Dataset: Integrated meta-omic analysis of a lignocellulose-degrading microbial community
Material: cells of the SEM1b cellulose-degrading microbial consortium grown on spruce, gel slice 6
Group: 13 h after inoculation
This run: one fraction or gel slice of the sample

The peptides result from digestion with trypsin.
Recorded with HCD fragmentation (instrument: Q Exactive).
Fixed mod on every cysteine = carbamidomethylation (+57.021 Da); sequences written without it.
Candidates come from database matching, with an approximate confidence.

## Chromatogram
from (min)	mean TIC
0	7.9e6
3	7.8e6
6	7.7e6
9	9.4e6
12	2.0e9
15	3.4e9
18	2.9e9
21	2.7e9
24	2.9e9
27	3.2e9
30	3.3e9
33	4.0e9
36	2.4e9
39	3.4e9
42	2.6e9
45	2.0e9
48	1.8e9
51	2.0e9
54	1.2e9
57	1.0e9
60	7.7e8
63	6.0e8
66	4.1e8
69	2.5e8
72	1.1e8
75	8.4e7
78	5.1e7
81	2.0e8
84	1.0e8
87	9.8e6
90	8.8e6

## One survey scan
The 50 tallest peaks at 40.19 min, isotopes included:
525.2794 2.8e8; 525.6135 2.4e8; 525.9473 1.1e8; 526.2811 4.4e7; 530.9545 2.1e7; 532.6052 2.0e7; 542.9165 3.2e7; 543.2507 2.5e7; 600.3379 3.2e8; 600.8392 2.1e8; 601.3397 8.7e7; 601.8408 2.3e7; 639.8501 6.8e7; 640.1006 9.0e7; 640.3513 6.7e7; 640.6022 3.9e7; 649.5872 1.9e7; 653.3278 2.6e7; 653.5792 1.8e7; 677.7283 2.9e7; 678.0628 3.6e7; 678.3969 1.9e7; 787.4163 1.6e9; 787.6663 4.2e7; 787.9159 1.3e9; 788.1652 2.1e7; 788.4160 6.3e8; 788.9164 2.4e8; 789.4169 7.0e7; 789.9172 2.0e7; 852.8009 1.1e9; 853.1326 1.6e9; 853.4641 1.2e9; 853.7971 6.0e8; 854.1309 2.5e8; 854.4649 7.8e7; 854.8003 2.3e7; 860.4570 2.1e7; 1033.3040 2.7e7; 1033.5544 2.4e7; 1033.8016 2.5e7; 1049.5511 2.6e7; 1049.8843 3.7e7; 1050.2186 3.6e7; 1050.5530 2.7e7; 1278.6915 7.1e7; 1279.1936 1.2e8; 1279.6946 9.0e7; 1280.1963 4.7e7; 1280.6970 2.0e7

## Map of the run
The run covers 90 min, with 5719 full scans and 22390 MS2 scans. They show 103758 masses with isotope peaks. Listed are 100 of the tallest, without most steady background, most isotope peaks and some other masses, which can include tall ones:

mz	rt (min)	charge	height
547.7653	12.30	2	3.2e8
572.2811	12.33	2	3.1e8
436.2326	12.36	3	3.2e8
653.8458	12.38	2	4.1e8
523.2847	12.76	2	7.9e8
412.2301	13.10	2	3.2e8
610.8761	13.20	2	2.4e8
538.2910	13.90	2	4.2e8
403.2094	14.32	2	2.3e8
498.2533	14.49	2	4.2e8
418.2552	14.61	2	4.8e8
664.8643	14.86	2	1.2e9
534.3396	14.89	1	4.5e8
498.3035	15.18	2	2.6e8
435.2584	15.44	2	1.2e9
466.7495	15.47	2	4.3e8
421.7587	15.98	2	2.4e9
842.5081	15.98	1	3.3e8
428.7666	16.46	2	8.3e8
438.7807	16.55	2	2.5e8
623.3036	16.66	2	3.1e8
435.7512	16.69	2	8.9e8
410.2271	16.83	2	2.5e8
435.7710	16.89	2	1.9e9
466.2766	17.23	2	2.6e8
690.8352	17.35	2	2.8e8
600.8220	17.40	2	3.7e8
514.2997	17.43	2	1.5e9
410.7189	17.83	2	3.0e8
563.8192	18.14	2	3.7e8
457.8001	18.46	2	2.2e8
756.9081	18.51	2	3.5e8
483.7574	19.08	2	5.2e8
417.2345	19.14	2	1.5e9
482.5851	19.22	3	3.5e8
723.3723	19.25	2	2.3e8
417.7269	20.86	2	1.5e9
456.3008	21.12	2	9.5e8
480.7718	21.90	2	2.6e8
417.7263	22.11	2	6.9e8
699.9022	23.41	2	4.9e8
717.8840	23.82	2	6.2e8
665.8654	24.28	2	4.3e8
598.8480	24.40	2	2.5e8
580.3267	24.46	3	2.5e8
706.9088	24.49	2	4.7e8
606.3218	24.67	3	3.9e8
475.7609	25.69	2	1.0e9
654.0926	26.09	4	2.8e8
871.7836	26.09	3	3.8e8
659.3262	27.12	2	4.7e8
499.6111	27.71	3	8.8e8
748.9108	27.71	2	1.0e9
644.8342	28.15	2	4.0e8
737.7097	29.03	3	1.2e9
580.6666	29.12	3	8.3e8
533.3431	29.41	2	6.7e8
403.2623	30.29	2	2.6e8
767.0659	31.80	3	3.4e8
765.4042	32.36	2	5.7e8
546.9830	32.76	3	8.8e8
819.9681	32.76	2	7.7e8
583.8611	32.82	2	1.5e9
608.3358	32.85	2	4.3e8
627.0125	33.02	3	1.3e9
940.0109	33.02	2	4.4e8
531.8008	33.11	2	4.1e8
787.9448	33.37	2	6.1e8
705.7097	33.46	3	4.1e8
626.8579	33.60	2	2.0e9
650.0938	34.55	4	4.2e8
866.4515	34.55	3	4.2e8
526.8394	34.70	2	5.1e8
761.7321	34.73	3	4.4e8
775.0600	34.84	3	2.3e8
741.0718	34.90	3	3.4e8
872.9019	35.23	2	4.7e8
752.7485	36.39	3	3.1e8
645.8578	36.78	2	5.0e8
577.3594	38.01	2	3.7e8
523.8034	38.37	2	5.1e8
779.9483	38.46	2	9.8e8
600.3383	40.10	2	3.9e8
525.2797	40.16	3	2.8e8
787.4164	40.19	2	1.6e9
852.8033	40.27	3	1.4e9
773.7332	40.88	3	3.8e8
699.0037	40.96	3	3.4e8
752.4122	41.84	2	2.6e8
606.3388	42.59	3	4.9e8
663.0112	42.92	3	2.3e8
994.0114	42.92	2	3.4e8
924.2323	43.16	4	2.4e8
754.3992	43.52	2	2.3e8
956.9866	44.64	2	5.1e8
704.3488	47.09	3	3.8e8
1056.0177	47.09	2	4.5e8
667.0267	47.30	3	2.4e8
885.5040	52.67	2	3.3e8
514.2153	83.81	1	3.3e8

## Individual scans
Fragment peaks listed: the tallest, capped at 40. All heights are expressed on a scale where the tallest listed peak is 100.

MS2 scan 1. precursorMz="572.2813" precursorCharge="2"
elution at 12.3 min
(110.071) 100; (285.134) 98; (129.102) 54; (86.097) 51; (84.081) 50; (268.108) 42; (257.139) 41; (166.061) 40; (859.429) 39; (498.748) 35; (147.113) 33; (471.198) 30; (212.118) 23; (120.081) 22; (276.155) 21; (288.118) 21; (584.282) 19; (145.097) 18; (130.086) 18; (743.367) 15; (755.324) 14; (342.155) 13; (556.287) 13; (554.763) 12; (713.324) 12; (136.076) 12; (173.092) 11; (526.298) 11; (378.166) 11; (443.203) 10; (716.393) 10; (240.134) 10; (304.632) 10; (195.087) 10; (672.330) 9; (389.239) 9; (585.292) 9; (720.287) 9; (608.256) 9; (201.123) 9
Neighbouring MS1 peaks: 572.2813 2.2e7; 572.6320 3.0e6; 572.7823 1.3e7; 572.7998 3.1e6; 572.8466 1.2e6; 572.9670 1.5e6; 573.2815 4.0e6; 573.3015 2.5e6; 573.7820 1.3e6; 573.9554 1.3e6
First choice: TADIASPDTPR - probable, 90%
From: 3-isopropylmalate dehydrogenase (leuB, A3DHI2, Acetivibrio thermocellus)
Fragment annotation: L/I immonium at 86.097; a2 at 145.097; b2 at 173.092; b3 at 288.118; y5 at 585.292; y6 at 672.330; y7 at 743.367

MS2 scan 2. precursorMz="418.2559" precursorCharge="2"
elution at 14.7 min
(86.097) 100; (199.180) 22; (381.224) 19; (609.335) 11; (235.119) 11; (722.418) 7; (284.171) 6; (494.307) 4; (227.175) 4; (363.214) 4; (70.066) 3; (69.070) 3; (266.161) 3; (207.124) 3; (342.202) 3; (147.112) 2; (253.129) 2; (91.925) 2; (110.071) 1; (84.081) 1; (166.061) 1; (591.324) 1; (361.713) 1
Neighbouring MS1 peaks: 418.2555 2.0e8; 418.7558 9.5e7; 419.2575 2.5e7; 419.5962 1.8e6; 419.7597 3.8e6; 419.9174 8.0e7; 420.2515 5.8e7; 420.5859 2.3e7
First choice: ILDLPHK - confident, 99%
From: Glyceraldehyde-3-phosphate dehydrogenase (gap, B5Y8H9, Coprothermobacter proteolyticus)
Fragment annotation: P immonium at 70.066; K-NH3 immonium at 84.081; L/I immonium at 86.097; H immonium at 110.071; y1 at 147.112; a2 at 199.180; int. PH-CO at 207.124; b2 at 227.175; int. PH at 235.119; y2-H2O at 266.161; y2 at 284.171; b3 at 342.202; y6++ at 361.713; y3-H2O at 363.214; y3 at 381.224; y4 at 494.307; y5-H2O at 591.324; y5 at 609.335; y6 at 722.418

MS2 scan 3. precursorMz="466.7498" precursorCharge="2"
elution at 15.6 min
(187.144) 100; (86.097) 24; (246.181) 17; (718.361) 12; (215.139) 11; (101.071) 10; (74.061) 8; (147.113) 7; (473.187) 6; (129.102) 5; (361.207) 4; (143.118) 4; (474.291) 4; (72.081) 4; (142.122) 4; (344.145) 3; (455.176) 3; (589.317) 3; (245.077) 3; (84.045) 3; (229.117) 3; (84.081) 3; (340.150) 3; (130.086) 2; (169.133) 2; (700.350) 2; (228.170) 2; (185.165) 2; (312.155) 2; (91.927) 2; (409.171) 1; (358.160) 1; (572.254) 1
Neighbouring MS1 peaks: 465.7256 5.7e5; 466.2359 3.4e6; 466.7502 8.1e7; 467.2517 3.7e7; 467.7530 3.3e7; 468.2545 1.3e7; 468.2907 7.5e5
First choice: TIEDIDVK - confident, 99%
From: Phosphoglycerate kinase (pgk, A3DBQ0, Acetivibrio thermocellus)
Fragment annotation: V immonium at 72.081; a1 at 74.061; E-H2O immonium at 84.045; K-NH3 immonium at 84.081; L/I immonium at 86.097; y1-H2O at 129.102; y1-NH3 at 130.086; y1 at 147.113; a2 at 187.144; b2 at 215.139; y2-H2O at 228.170; int. DI at 229.117; int. ED at 245.077; y2 at 246.181; int. IED-H2O at 340.150; int. DID at 344.145; int. IED at 358.160; y3 at 361.207; int. EDID at 473.187; y4 at 474.291; y5 at 589.317; y6-H2O at 700.350; y6 at 718.361

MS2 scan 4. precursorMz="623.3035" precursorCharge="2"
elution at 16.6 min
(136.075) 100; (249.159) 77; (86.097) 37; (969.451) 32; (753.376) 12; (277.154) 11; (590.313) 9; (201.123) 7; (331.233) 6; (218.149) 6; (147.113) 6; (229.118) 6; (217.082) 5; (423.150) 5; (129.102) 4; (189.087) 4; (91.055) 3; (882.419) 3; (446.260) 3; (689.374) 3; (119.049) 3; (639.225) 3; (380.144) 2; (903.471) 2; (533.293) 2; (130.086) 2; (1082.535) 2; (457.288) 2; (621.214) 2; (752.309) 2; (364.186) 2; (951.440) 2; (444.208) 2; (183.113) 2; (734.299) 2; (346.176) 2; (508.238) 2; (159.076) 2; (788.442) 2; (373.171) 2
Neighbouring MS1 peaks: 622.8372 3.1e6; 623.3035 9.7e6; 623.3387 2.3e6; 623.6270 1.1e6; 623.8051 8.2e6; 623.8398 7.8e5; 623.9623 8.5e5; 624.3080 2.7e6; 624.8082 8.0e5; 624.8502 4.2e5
First choice: YISEYGSDLAK - confident, 99%
From: Pyrophosphate--fructose 6-phosphate 1-phosphotransferase (pfp, A3DCA6, Acetivibrio thermocellus)
Fragment annotation: L/I immonium at 86.097; y1-H2O at 129.102; y1-NH3 at 130.086; Y immonium at 136.075; y1 at 147.113; int. SE-CO at 189.087; y2-NH3 at 201.123; int. SE at 217.082; y2 at 218.149; a2 at 249.159; b2 at 277.154; y3 at 331.233; b3-H2O at 346.176; b3 at 364.186; int. GSDL at 373.171; int. SEY at 380.144; int. YGSD at 423.150; y4 at 446.260; y5 at 533.293; y6 at 590.313; y7 at 753.376; y8 at 882.419; y9-H2O at 951.440; y9 at 969.451; y10 at 1082.535
Probable second peptide in the scan: EVIDVTMPGKR (2+), giving b2 at 229.118; y4 at 457.288; y6 at 689.374; y7 at 788.442; y8 at 903.471

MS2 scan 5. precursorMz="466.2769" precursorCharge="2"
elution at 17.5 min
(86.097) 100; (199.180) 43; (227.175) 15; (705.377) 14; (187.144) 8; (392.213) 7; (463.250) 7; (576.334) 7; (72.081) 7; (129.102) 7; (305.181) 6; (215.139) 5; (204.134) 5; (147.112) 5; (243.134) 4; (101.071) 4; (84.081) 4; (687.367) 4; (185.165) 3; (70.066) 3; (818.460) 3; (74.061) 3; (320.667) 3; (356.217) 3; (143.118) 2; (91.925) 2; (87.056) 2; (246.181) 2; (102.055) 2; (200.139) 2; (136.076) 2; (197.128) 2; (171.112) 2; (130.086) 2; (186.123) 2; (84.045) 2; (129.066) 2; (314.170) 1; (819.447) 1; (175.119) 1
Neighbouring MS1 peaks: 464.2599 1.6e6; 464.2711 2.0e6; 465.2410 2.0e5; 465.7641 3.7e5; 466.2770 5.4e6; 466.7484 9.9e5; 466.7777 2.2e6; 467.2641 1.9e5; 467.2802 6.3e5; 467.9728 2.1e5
First choice: LLEIASTGK - confident, 99%
From: Pyruvate flavodoxin/ferredoxin oxidoreductase domain protein (Cthe_2392, A3DI15, Acetivibrio thermocellus)
Fragment annotation: T immonium at 74.061; E-H2O immonium at 84.045; K-NH3 immonium at 84.081; L/I immonium at 86.097; E immonium at 102.055; y1-H2O at 129.102; y1-NH3 at 130.086; y1 at 147.112; y2-H2O at 186.123; a2 at 199.180; y2 at 204.134; int. LE-CO at 215.139; b2 at 227.175; int. LE at 243.134; y3 at 305.181; int. EIA at 314.170; b3 at 356.217; y4 at 392.213; y5 at 463.250; y6 at 576.334; y7-H2O at 687.367; y7 at 705.377; y8 at 818.460

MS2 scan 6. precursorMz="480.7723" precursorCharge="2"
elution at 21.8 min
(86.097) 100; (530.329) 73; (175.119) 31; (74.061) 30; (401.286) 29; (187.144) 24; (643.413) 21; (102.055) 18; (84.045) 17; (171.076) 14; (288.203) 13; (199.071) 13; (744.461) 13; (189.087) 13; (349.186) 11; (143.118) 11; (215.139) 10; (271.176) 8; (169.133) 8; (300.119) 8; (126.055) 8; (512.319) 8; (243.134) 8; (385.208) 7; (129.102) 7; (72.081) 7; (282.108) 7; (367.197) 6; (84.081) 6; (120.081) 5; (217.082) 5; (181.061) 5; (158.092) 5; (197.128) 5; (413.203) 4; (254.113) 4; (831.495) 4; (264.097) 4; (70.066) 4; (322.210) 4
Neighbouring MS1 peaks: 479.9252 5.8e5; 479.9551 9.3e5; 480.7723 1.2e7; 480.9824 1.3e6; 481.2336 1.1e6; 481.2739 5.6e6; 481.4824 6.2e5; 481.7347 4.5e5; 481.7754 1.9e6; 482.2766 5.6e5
First choice: ESTIELLR - confident, 99%
From: Branched-chain-amino-acid aminotransferase (Cthe_0856, A3DDR1, Acetivibrio thermocellus)
Fragment annotation: T immonium at 74.061; E-H2O immonium at 84.045; L/I immonium at 86.097; a1 at 102.055; y1-NH3 at 158.092; y1 at 175.119; int. TI-CO at 187.144; a2 at 189.087; int. TI-H2O at 197.128; b2-H2O at 199.071; int. TI at 215.139; b2 at 217.082; int. IE at 243.134; y2-NH3 at 271.176; y2 at 288.203; b3-H2O at 300.119; y5++ at 322.210; y3 at 401.286; b4-H2O at 413.203; y4-H2O at 512.319; y4 at 530.329; y5 at 643.413; y6 at 744.461; y7 at 831.495

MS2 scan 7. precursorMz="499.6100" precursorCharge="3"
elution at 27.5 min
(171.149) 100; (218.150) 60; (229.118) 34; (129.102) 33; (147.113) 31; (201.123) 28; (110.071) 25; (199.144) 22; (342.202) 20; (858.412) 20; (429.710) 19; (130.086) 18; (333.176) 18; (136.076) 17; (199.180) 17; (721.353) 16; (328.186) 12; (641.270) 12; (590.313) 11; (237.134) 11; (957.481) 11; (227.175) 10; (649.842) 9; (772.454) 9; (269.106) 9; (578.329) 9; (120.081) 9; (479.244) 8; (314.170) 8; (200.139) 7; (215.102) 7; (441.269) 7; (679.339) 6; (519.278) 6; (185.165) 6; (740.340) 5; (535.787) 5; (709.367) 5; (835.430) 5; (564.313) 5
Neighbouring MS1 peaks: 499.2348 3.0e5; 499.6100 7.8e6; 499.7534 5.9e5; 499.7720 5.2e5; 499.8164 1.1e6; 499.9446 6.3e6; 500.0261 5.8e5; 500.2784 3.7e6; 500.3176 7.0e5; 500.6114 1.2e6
First choice: VVDLIVHMASVDAK - confident, 99%
From: Glyceraldehyde-3-phosphate dehydrogenase (Cthe_0137, A3DBP9, Acetivibrio thermocellus)
Fragment annotation: H immonium at 110.071; y1-H2O at 129.102; y1-NH3 at 130.086; y1 at 147.113; a2 at 171.149; b2 at 199.144; int. LI-CO at 199.180; y2-H2O at 200.139; y2-NH3 at 201.123; int. VD at 215.102; y2 at 218.150; int. LI at 227.175; int. DL at 229.118; int. VH at 237.134; int. HM at 269.106; b3 at 314.170; int. VDL at 328.186; y3 at 333.176; int. DLI at 342.202; y8++ at 429.710; int. VDLI at 441.269; y9++ at 479.244; y5 at 519.278; y10++ at 535.787; y6 at 590.313; y12++ at 649.842; y7 at 721.353; y8 at 858.412; y9 at 957.481

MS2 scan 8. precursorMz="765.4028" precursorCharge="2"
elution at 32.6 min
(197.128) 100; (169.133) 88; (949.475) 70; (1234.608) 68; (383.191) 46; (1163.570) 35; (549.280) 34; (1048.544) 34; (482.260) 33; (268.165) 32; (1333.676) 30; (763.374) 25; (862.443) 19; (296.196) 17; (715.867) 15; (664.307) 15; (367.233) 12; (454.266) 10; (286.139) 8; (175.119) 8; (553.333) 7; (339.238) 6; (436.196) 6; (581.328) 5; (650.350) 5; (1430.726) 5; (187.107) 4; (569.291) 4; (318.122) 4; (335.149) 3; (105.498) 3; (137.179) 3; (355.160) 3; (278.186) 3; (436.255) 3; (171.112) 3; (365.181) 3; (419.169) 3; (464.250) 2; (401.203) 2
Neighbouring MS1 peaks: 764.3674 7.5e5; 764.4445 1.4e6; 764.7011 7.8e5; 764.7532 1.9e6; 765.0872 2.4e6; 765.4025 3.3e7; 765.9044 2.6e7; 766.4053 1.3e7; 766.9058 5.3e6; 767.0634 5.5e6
First choice: VPVADVSVVDLTCR - confident, 99%
From: Glyceraldehyde-3-phosphate dehydrogenase (gapA, L7VQV2, Thermoclostridium stercorarium)
Fragment annotation: a2 at 169.133; int. VA at 171.112; y1 at 175.119; int. VS at 187.107; b2 at 197.128; int. PVA at 268.165; b3-H2O at 278.186; int. VAD at 286.139; b3 at 296.196; y2-NH3 at 318.122; y2 at 335.149; a4 at 339.238; b4 at 367.233; int. PVAD at 383.191; int. DVSV at 401.203; y3-NH3 at 419.169; y3 at 436.196; a5 at 454.266; b5-H2O at 464.250; b5 at 482.260; y4 at 549.280; a6 at 553.333; int. PVADVS at 569.291; b6 at 581.328; b7-H2O at 650.350; y5 at 664.307; y13++ at 715.867; y6 at 763.374; y7 at 862.443; y8 at 949.475; y9 at 1048.544; y10 at 1163.570; y11 at 1234.608; y12 at 1333.676; y13 at 1430.726

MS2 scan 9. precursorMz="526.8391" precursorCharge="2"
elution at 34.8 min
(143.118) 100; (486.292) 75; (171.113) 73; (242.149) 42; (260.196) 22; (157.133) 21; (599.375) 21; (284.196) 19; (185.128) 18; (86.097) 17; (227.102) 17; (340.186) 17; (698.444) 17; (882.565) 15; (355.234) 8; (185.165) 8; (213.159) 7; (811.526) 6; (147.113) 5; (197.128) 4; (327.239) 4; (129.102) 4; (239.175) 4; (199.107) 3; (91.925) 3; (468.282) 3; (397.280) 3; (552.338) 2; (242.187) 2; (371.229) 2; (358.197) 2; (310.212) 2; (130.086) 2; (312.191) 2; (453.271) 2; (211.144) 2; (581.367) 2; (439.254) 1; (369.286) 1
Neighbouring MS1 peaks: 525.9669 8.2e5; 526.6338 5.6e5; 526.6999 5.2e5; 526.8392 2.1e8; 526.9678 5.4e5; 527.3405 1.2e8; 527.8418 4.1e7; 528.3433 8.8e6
First choice: AVALVIPELK - probable, 95% or AVALVLPELK - unlikely, 5%
The I/L forms fit the peaks equally well.
From: Glyceraldehyde-3-phosphate dehydrogenase (gapA, F4LQV2, Tepidanaerobacter acetatoxydans)
Fragment annotation (first sequence): L/I immonium at 86.097; y1-H2O at 129.102; y1-NH3 at 130.086; a2 at 143.118; y1 at 147.113; int. AL-CO at 157.133; b2 at 171.113; int. AL at 185.128; int. LV-CO at 185.165; int. PE-CO at 199.107; int. IP at 211.144; int. LV at 213.159; int. PE at 227.102; b3 at 242.149; y2-H2O at 242.187; y2 at 260.196; int. VAL at 284.196; int. VIP at 310.212; a4 at 327.239; int. IPE at 340.186; b4 at 355.234; y3-H2O at 371.229; int. ALVI at 397.280; int. VIPE at 439.254; int. IPEL at 453.271; y4-H2O at 468.282; y4 at 486.292; y5-H2O at 581.367; y5 at 599.375; y6 at 698.444; y7 at 811.526; y8 at 882.565

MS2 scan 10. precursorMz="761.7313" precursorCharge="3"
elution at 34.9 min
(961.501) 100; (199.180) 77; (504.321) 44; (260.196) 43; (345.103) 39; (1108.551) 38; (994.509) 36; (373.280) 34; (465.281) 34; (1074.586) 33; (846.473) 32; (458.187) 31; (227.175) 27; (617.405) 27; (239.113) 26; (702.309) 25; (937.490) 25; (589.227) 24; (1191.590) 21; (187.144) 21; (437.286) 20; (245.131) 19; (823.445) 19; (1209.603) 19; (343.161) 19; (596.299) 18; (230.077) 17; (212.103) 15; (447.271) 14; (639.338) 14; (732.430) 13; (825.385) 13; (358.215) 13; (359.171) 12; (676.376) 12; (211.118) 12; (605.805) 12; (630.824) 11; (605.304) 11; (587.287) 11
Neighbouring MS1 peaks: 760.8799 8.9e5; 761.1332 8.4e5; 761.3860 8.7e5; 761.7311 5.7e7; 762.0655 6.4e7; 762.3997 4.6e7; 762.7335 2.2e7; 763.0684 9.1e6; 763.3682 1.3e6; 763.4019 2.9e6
First choice: IITHPNFNGNTLDNDIMLIK - confident, 99%
From: Trypsin (P00761, Sus scrofa), a common contaminant
Fragment annotation: y3++ at 187.144; a2 at 199.180; int. TH-CO at 211.118; int. PN at 212.103; b2 at 227.175; int. DN at 230.077; int. TH at 239.113; int. IM at 245.131; y2 at 260.196; int. LDN at 343.161; int. DND at 345.103; int. IML at 358.215; int. PNF at 359.171; y3 at 373.280; a4 at 437.286; b4-H2O at 447.271; int. LDND at 458.187; b4 at 465.281; y4 at 504.321; b11-H2O++ at 596.299; b11++ at 605.304; b11++ iso1 at 605.805; y5 at 617.405; b6 at 676.376; y6 at 732.430; b7 at 823.445; b15-NH3++ at 825.385; y7 at 846.473; b8 at 937.490; y8 at 961.501; b9 at 994.509; y9 at 1074.586; b10 at 1108.551; b11-H2O at 1191.590; b11 at 1209.603

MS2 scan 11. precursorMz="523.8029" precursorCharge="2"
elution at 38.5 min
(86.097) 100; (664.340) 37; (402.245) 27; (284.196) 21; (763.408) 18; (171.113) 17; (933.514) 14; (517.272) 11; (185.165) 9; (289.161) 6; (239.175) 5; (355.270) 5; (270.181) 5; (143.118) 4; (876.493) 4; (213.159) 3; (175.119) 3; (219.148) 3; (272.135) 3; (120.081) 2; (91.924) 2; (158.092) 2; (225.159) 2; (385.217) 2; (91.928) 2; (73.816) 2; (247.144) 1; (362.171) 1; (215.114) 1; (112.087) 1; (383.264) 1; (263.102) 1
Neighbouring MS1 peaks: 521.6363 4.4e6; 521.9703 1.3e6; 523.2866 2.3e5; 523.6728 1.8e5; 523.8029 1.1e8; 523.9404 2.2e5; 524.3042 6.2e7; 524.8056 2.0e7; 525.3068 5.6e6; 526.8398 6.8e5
First choice: IGLVFDIGGR - confident, 99%
From: Basic membrane protein family protein (COPRO5265_0859, B5Y8V0, Coprothermobacter proteolyticus)
Fragment annotation: L/I immonium at 86.097; R-NH3 immonium at 112.087; F immonium at 120.081; a2 at 143.118; y1-NH3 at 158.092; b2 at 171.113; y1 at 175.119; int. LV-CO at 185.165; int. LV at 213.159; y2-NH3 at 215.114; int. VF-CO at 219.148; int. VF at 247.144; int. FD at 263.102; int. GLV at 270.181; y3-NH3 at 272.135; b3 at 284.196; y3 at 289.161; a4 at 355.270; int. VFD at 362.171; b4 at 383.264; y4-NH3 at 385.217; y4 at 402.245; y5 at 517.272; y6 at 664.340; y7 at 763.408; y8 at 876.493; y9 at 933.514

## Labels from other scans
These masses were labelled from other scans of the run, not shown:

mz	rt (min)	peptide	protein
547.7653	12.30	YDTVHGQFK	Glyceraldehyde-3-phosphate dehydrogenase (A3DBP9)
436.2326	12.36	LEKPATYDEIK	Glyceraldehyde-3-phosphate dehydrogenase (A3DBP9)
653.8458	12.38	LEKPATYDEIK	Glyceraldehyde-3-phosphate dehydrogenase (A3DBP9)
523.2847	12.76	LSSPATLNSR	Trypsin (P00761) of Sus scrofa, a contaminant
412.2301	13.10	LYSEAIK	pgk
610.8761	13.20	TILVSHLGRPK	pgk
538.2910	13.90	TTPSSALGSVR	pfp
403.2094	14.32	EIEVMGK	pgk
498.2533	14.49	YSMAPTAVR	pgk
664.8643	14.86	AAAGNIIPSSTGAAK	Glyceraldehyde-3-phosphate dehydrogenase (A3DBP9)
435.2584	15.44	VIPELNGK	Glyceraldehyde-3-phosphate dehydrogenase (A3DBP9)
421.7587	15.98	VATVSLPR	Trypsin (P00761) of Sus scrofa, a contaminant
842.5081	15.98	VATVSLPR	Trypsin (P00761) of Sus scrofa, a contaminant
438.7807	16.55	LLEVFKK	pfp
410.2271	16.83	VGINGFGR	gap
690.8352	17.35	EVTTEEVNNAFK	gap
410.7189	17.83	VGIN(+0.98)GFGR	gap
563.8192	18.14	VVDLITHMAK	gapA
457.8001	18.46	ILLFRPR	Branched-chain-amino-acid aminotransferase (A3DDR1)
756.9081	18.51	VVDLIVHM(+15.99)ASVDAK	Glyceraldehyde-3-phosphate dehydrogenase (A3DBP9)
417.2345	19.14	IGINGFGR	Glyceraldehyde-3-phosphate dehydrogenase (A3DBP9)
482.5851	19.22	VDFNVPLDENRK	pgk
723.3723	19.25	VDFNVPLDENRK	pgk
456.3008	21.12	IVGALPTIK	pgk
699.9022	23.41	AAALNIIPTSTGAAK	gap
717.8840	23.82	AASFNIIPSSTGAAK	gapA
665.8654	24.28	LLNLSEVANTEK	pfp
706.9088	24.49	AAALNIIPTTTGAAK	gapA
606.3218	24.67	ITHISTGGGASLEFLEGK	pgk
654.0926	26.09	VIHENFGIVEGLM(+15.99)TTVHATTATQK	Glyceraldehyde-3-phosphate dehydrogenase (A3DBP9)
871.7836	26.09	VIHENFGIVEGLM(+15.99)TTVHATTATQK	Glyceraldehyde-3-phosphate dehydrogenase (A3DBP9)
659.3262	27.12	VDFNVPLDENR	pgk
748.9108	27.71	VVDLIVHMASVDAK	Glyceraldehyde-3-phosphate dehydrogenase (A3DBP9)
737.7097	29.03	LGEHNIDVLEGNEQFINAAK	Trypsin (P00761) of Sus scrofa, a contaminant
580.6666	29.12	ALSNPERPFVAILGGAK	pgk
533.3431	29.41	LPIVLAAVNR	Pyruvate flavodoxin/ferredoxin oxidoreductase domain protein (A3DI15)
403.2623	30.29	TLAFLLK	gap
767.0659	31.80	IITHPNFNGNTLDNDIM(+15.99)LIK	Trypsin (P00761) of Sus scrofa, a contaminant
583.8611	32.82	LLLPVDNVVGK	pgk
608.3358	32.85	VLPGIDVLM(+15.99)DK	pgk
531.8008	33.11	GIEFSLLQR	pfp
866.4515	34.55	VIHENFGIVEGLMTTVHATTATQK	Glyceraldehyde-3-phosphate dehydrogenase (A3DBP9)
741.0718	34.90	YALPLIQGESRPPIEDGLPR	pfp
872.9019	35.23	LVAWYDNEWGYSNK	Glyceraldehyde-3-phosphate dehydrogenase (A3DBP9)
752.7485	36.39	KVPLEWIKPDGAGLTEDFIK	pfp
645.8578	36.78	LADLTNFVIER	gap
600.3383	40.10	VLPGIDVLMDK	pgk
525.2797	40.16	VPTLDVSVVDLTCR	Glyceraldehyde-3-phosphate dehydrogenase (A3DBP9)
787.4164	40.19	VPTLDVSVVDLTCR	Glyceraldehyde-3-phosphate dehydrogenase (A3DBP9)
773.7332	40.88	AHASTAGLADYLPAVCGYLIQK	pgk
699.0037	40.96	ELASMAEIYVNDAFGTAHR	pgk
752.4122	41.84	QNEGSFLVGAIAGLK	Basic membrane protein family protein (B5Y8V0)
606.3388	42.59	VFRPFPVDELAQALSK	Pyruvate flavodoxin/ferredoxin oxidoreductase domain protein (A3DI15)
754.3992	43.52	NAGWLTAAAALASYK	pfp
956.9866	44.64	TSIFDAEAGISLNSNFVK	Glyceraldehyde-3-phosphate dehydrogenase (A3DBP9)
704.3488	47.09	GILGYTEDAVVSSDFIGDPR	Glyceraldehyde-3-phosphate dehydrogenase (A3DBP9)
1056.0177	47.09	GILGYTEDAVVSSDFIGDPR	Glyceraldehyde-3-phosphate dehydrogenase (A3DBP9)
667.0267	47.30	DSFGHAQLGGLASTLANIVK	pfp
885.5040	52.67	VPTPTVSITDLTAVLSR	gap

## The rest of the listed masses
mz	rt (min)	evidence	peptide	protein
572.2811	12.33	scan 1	TADIASPDTPR	leuB
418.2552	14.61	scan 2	ILDLPHK	gap
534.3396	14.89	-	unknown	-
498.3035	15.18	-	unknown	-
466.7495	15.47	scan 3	TIEDIDVK	pgk
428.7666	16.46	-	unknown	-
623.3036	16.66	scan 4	YISEYGSDLAK	pfp
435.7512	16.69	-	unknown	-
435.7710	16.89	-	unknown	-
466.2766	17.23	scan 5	LLEIASTGK	Pyruvate flavodoxin/ferredoxin oxidoreductase domain protein (A3DI15)
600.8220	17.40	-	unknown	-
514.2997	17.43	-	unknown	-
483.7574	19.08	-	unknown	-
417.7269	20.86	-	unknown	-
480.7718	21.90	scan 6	ESTIELLR	Branched-chain-amino-acid aminotransferase (A3DDR1)
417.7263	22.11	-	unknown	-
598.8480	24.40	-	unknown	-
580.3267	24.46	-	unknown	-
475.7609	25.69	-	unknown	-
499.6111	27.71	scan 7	VVDLIVHMASVDAK	Glyceraldehyde-3-phosphate dehydrogenase (A3DBP9)
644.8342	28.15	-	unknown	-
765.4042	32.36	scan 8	VPVADVSVVDLTCR	gapA
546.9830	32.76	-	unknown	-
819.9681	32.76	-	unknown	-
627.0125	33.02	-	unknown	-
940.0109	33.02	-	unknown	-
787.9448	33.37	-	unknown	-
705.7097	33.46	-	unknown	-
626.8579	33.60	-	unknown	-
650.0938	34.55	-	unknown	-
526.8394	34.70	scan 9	AVALVIPELK	gapA
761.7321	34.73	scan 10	IITHPNFNGNTLDNDIMLIK	Trypsin (P00761) of Sus scrofa, a contaminant
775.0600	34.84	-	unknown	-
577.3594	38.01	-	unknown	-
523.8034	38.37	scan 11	IGLVFDIGGR	Basic membrane protein family protein (B5Y8V0)
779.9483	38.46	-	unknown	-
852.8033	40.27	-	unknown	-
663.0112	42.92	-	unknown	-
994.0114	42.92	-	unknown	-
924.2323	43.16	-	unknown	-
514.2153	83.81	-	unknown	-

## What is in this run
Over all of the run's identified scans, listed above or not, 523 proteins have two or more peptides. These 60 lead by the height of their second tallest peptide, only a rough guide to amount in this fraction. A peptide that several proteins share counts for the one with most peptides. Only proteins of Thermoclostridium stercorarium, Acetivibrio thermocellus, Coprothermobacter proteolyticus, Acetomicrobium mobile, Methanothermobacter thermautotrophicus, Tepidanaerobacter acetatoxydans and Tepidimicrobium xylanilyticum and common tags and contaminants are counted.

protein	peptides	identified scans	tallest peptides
Glyceraldehyde-3-phosphate dehydrogenase (Cthe_0137, A3DBP9, Acetivibrio thermocellus)	53	791	1.6e9 1.5e9 1.2e9
Trypsin (P00761, Sus scrofa), a common contaminant	14	168	2.4e9 1.2e9 7.9e8
Phosphoglycerate kinase (pgk, A3DBQ0, Acetivibrio thermocellus)	45	319	1.5e9 9.5e8 8.3e8
Glyceraldehyde-3-phosphate dehydrogenase (gapA, L7VQV2, Thermoclostridium stercorarium)	11	51	6.2e8 5.7e8 3.7e8
Pyruvate flavodoxin/ferredoxin oxidoreductase domain protein (Cthe_2392, A3DI15, Acetivibrio thermocellus)	34	160	6.7e8 4.9e8 2.6e8
Glyceraldehyde-3-phosphate dehydrogenase (gap, B5Y8H9, Coprothermobacter proteolyticus)	31	160	5.0e8 4.9e8 4.8e8
Glyceraldehyde-3-phosphate dehydrogenase (gapA, F4LQV2, Tepidanaerobacter acetatoxydans)	15	38	5.1e8 4.7e8 1.5e8
Pyrophosphate--fructose 6-phosphate 1-phosphotransferase (pfp, A3DCA6, Acetivibrio thermocellus)	38	202	4.3e8 4.2e8 4.1e8
Basic membrane protein family protein (COPRO5265_0859, B5Y8V0, Coprothermobacter proteolyticus)	23	112	5.1e8 2.6e8 2.1e8
Branched-chain-amino-acid aminotransferase (Cthe_0856, A3DDR1, Acetivibrio thermocellus)	28	111	2.6e8 2.2e8 1.5e8
Phosphate butyryltransferase (ptb2, B5YA15, Coprothermobacter proteolyticus)	23	115	2.1e8 2.0e8 1.9e8
Elongation factor Tu (tuf, A3DJ00, Acetivibrio thermocellus)	29	133	2.1e8 1.7e8 1.6e8
2,4-diaminopentanoate:NAD(P)+ oxidoreductase (SAMN05660923_00499, A0A1H2SQ70, Tepidimicrobium xylanilyticum)	7	28	2.0e8 1.5e8 9.4e7
Aminotransferase (COPRO5265_1194, B5Y9Q5, Coprothermobacter proteolyticus)	26	103	1.7e8 1.4e8 1.3e8
phosphoserine transaminase (Cthe_0295, A3DC54, Acetivibrio thermocellus)	31	95	1.5e8 1.4e8 1.1e8
DNA-directed RNA polymerase subunit alpha (rpoA, A3DJK1, Acetivibrio thermocellus)	22	44	1.5e8 1.3e8 1.1e8
Pyruvate synthase subunit PorA (porA, F4LRY4, Tepidanaerobacter acetatoxydans)	7	26	2.1e8 1.2e8 6.1e7
Acetate kinase (ackA, B5Y7W0, Coprothermobacter proteolyticus)	24	95	1.4e8 1.1e8 1.0e8
3-isopropylmalate dehydrogenase (leuB, A3DHI2, Acetivibrio thermocellus)	24	112	3.1e8 1.0e8 8.0e7
Ketol-acid reductoisomerase (NADP(+)) (ilvC, A3DIE1, Acetivibrio thermocellus)	16	59	1.1e8 1.0e8 1.0e8
Phosphoglycerate kinase (pgk, B5Y8I0, Coprothermobacter proteolyticus)	27	95	1.1e8 9.6e7 6.7e7
Aspartate-semialdehyde dehydrogenase (asd, A3DE16, Acetivibrio thermocellus)	27	76	9.3e7 9.2e7 8.3e7
Pyruvate flavodoxin/ferredoxin oxidoreductase domain protein (Cthe_0866, A3DDS1, Acetivibrio thermocellus)	19	70	9.7e7 8.9e7 8.0e7
Periplasmic sugar-binding protein (rbsB, B5Y8T2, Coprothermobacter proteolyticus)	22	69	9.8e7 8.7e7 8.6e7
Phospho-2-dehydro-3-deoxyheptonate aldolase (Cthe_1795, A3DGD7, Acetivibrio thermocellus)	18	45	9.7e7 8.7e7 8.2e7
Meso-diaminopimelate D-dehydrogenase (ddh, A3DDX7, Acetivibrio thermocellus)	22	61	9.4e7 8.4e7 4.7e7
Probable butyrate kinase (buk, B5Y8N0, Coprothermobacter proteolyticus)	22	65	1.1e8 8.0e7 7.1e7
Pyruvate synthase subunit PorA (Pyruvate oxidoreductasealpha chain) (POR) (Pyruvic-ferredoxin oxidoreductase subunit alpha) (COPRO5265_1197, B5Y9Q8, Coprothermobacter proteolyticus)	14	42	2.0e8 7.9e7 6.7e7
Sulfate ABC transporter, periplasmic sulfate-binding protein (Cthe_2531, A3DIF4, Acetivibrio thermocellus)	31	102	1.6e8 7.5e7 6.7e7
Malic protein NAD-binding protein (Cthe_0344, A3DCA3, Acetivibrio thermocellus)	24	59	1.0e8 7.5e7 5.9e7
Cell division protein FtsZ (ftsZ, A3DCK4, Acetivibrio thermocellus)	19	49	8.5e7 7.1e7 6.3e7
6-phosphofructokinase 1 (Phosphofructokinase 1)(Phosphohexokinase 1) (ATP-PFK) (COPRO5265_0860, B5Y8V1, Coprothermobacter proteolyticus)	21	51	8.2e7 6.6e7 4.6e7
Acetate kinase (ackA, O52594, Acetivibrio thermocellus)	31	87	1.0e8 6.5e7 6.5e7
Extracellular solute-binding protein family 3 (Cthe_2789, A3DJ59, Acetivibrio thermocellus)	21	44	7.8e7 6.4e7 5.8e7
Cysteine desulfurase IscS (iscS, A3DDC6, Acetivibrio thermocellus)	11	25	1.2e8 6.3e7 4.0e7
Iron-containing alcohol dehydrogenase (Cthe_0101, A3DBL3, Acetivibrio thermocellus)	19	37	6.7e7 6.1e7 5.1e7
Maltodextrin import ATP-binding protein MsmX (msmX, L7VTH6, Thermoclostridium stercorarium)	6	26	1.2e8 5.9e7 1.3e7
cysteine-S-conjugate beta-lyase (Cthe_2800, A3DJ70, Acetivibrio thermocellus)	23	47	6.2e7 5.8e7 4.9e7
2-oxoglutarate ferredoxin oxidoreductase subunit alpha (SAMN05660923_01080, A0A1H2VD18, Tepidimicrobium xylanilyticum)	6	36	1.5e8 5.7e7 5.4e7
Phosphate acetyltransferase (pta, F4LVK8, Tepidanaerobacter acetatoxydans)	4	20	1.0e8 5.6e7 3.6e7
Aminomethyltransferase (gcvT, B5Y9D5, Coprothermobacter proteolyticus)	19	56	8.3e7 5.5e7 3.2e7
D-3-phosphoglycerate dehydrogenase (Cthe_3035, A3DJV2, Acetivibrio thermocellus)	20	39	5.9e7 5.5e7 4.7e7
Alanine--glyoxylate aminotransferase 1 (COPRO5265_1352, B5Y5X4, Coprothermobacter proteolyticus)	21	52	7.2e7 5.4e7 5.1e7
Glutamate dehydrogenase (COPRO5265_0158, B5Y6Y1, Coprothermobacter proteolyticus)	15	29	6.1e7 5.4e7 5.0e7
Phosphoglycerate kinase (pgk, F4LQV0, Tepidanaerobacter acetatoxydans)	3	4	5.7e7 5.4e7 4.7e6
Beta-ketoacyl-[acyl-carrier-protein] synthase III (fabH, A3DDZ1, Acetivibrio thermocellus)	21	51	5.6e7 5.2e7 5.2e7
Ketoisovalerate oxidoreductase subunit VorB (VOR) (2-oxoisovalerate oxidoreductase beta chain) (2-oxoisovalerate ferredoxinreductase subunit beta) (COPRO5265_0785, B5Y8N5, Coprothermobacter proteolyticus)	16	66	8.5e7 5.1e7 3.2e7
3-dehydroquinate synthase (aroB, A3DDJ2, Acetivibrio thermocellus)	21	43	8.3e7 5.1e7 4.0e7
Phosphate acetyltransferase (pta, O52593, Acetivibrio thermocellus)	18	39	6.1e7 5.1e7 4.4e7
Aminotransferase (Cthe_0580, A3DCY7, Acetivibrio thermocellus)	28	46	5.2e7 5.0e7 4.6e7
Aminotransferase (Cthe_0755, A3DDG1, Acetivibrio thermocellus)	20	41	5.7e7 5.0e7 3.7e7
Aminotransferase (Cthe_2793, A3DJ63, Acetivibrio thermocellus)	16	27	5.3e7 5.0e7 4.0e7
Phosphoglycerate kinase (pgk, L7VTZ3, Thermoclostridium stercorarium)	9	17	8.2e7 5.0e7 3.5e7
Tryptophan synthase beta chain (trpB, A3DFB4, Acetivibrio thermocellus)	18	42	6.3e7 4.8e7 4.1e7
Cell division protein FtsZ (ftsZ, B5Y8D3, Coprothermobacter proteolyticus)	18	45	4.7e7 4.7e7 4.0e7
Flagellin (Cthe_2236, A3DHK9, Acetivibrio thermocellus)	10	20	1.2e8 4.7e7 4.1e7
cysteine-S-conjugate beta-lyase (COPRO5265_1490, B5Y668, Coprothermobacter proteolyticus)	23	55	5.5e7 4.6e7 1.9e7
Homoserine O-acetyltransferase (metAA, A3DGI7, Acetivibrio thermocellus)	15	36	6.1e7 4.6e7 4.1e7
Cysteine synthase (Cthe_1840, A3DGI2, Acetivibrio thermocellus)	16	34	4.9e7 4.6e7 3.9e7
UDP-glucose 4-epimerase (Cthe_0186, A3DBU8, Acetivibrio thermocellus)	17	35	7.2e7 4.5e7 3.9e7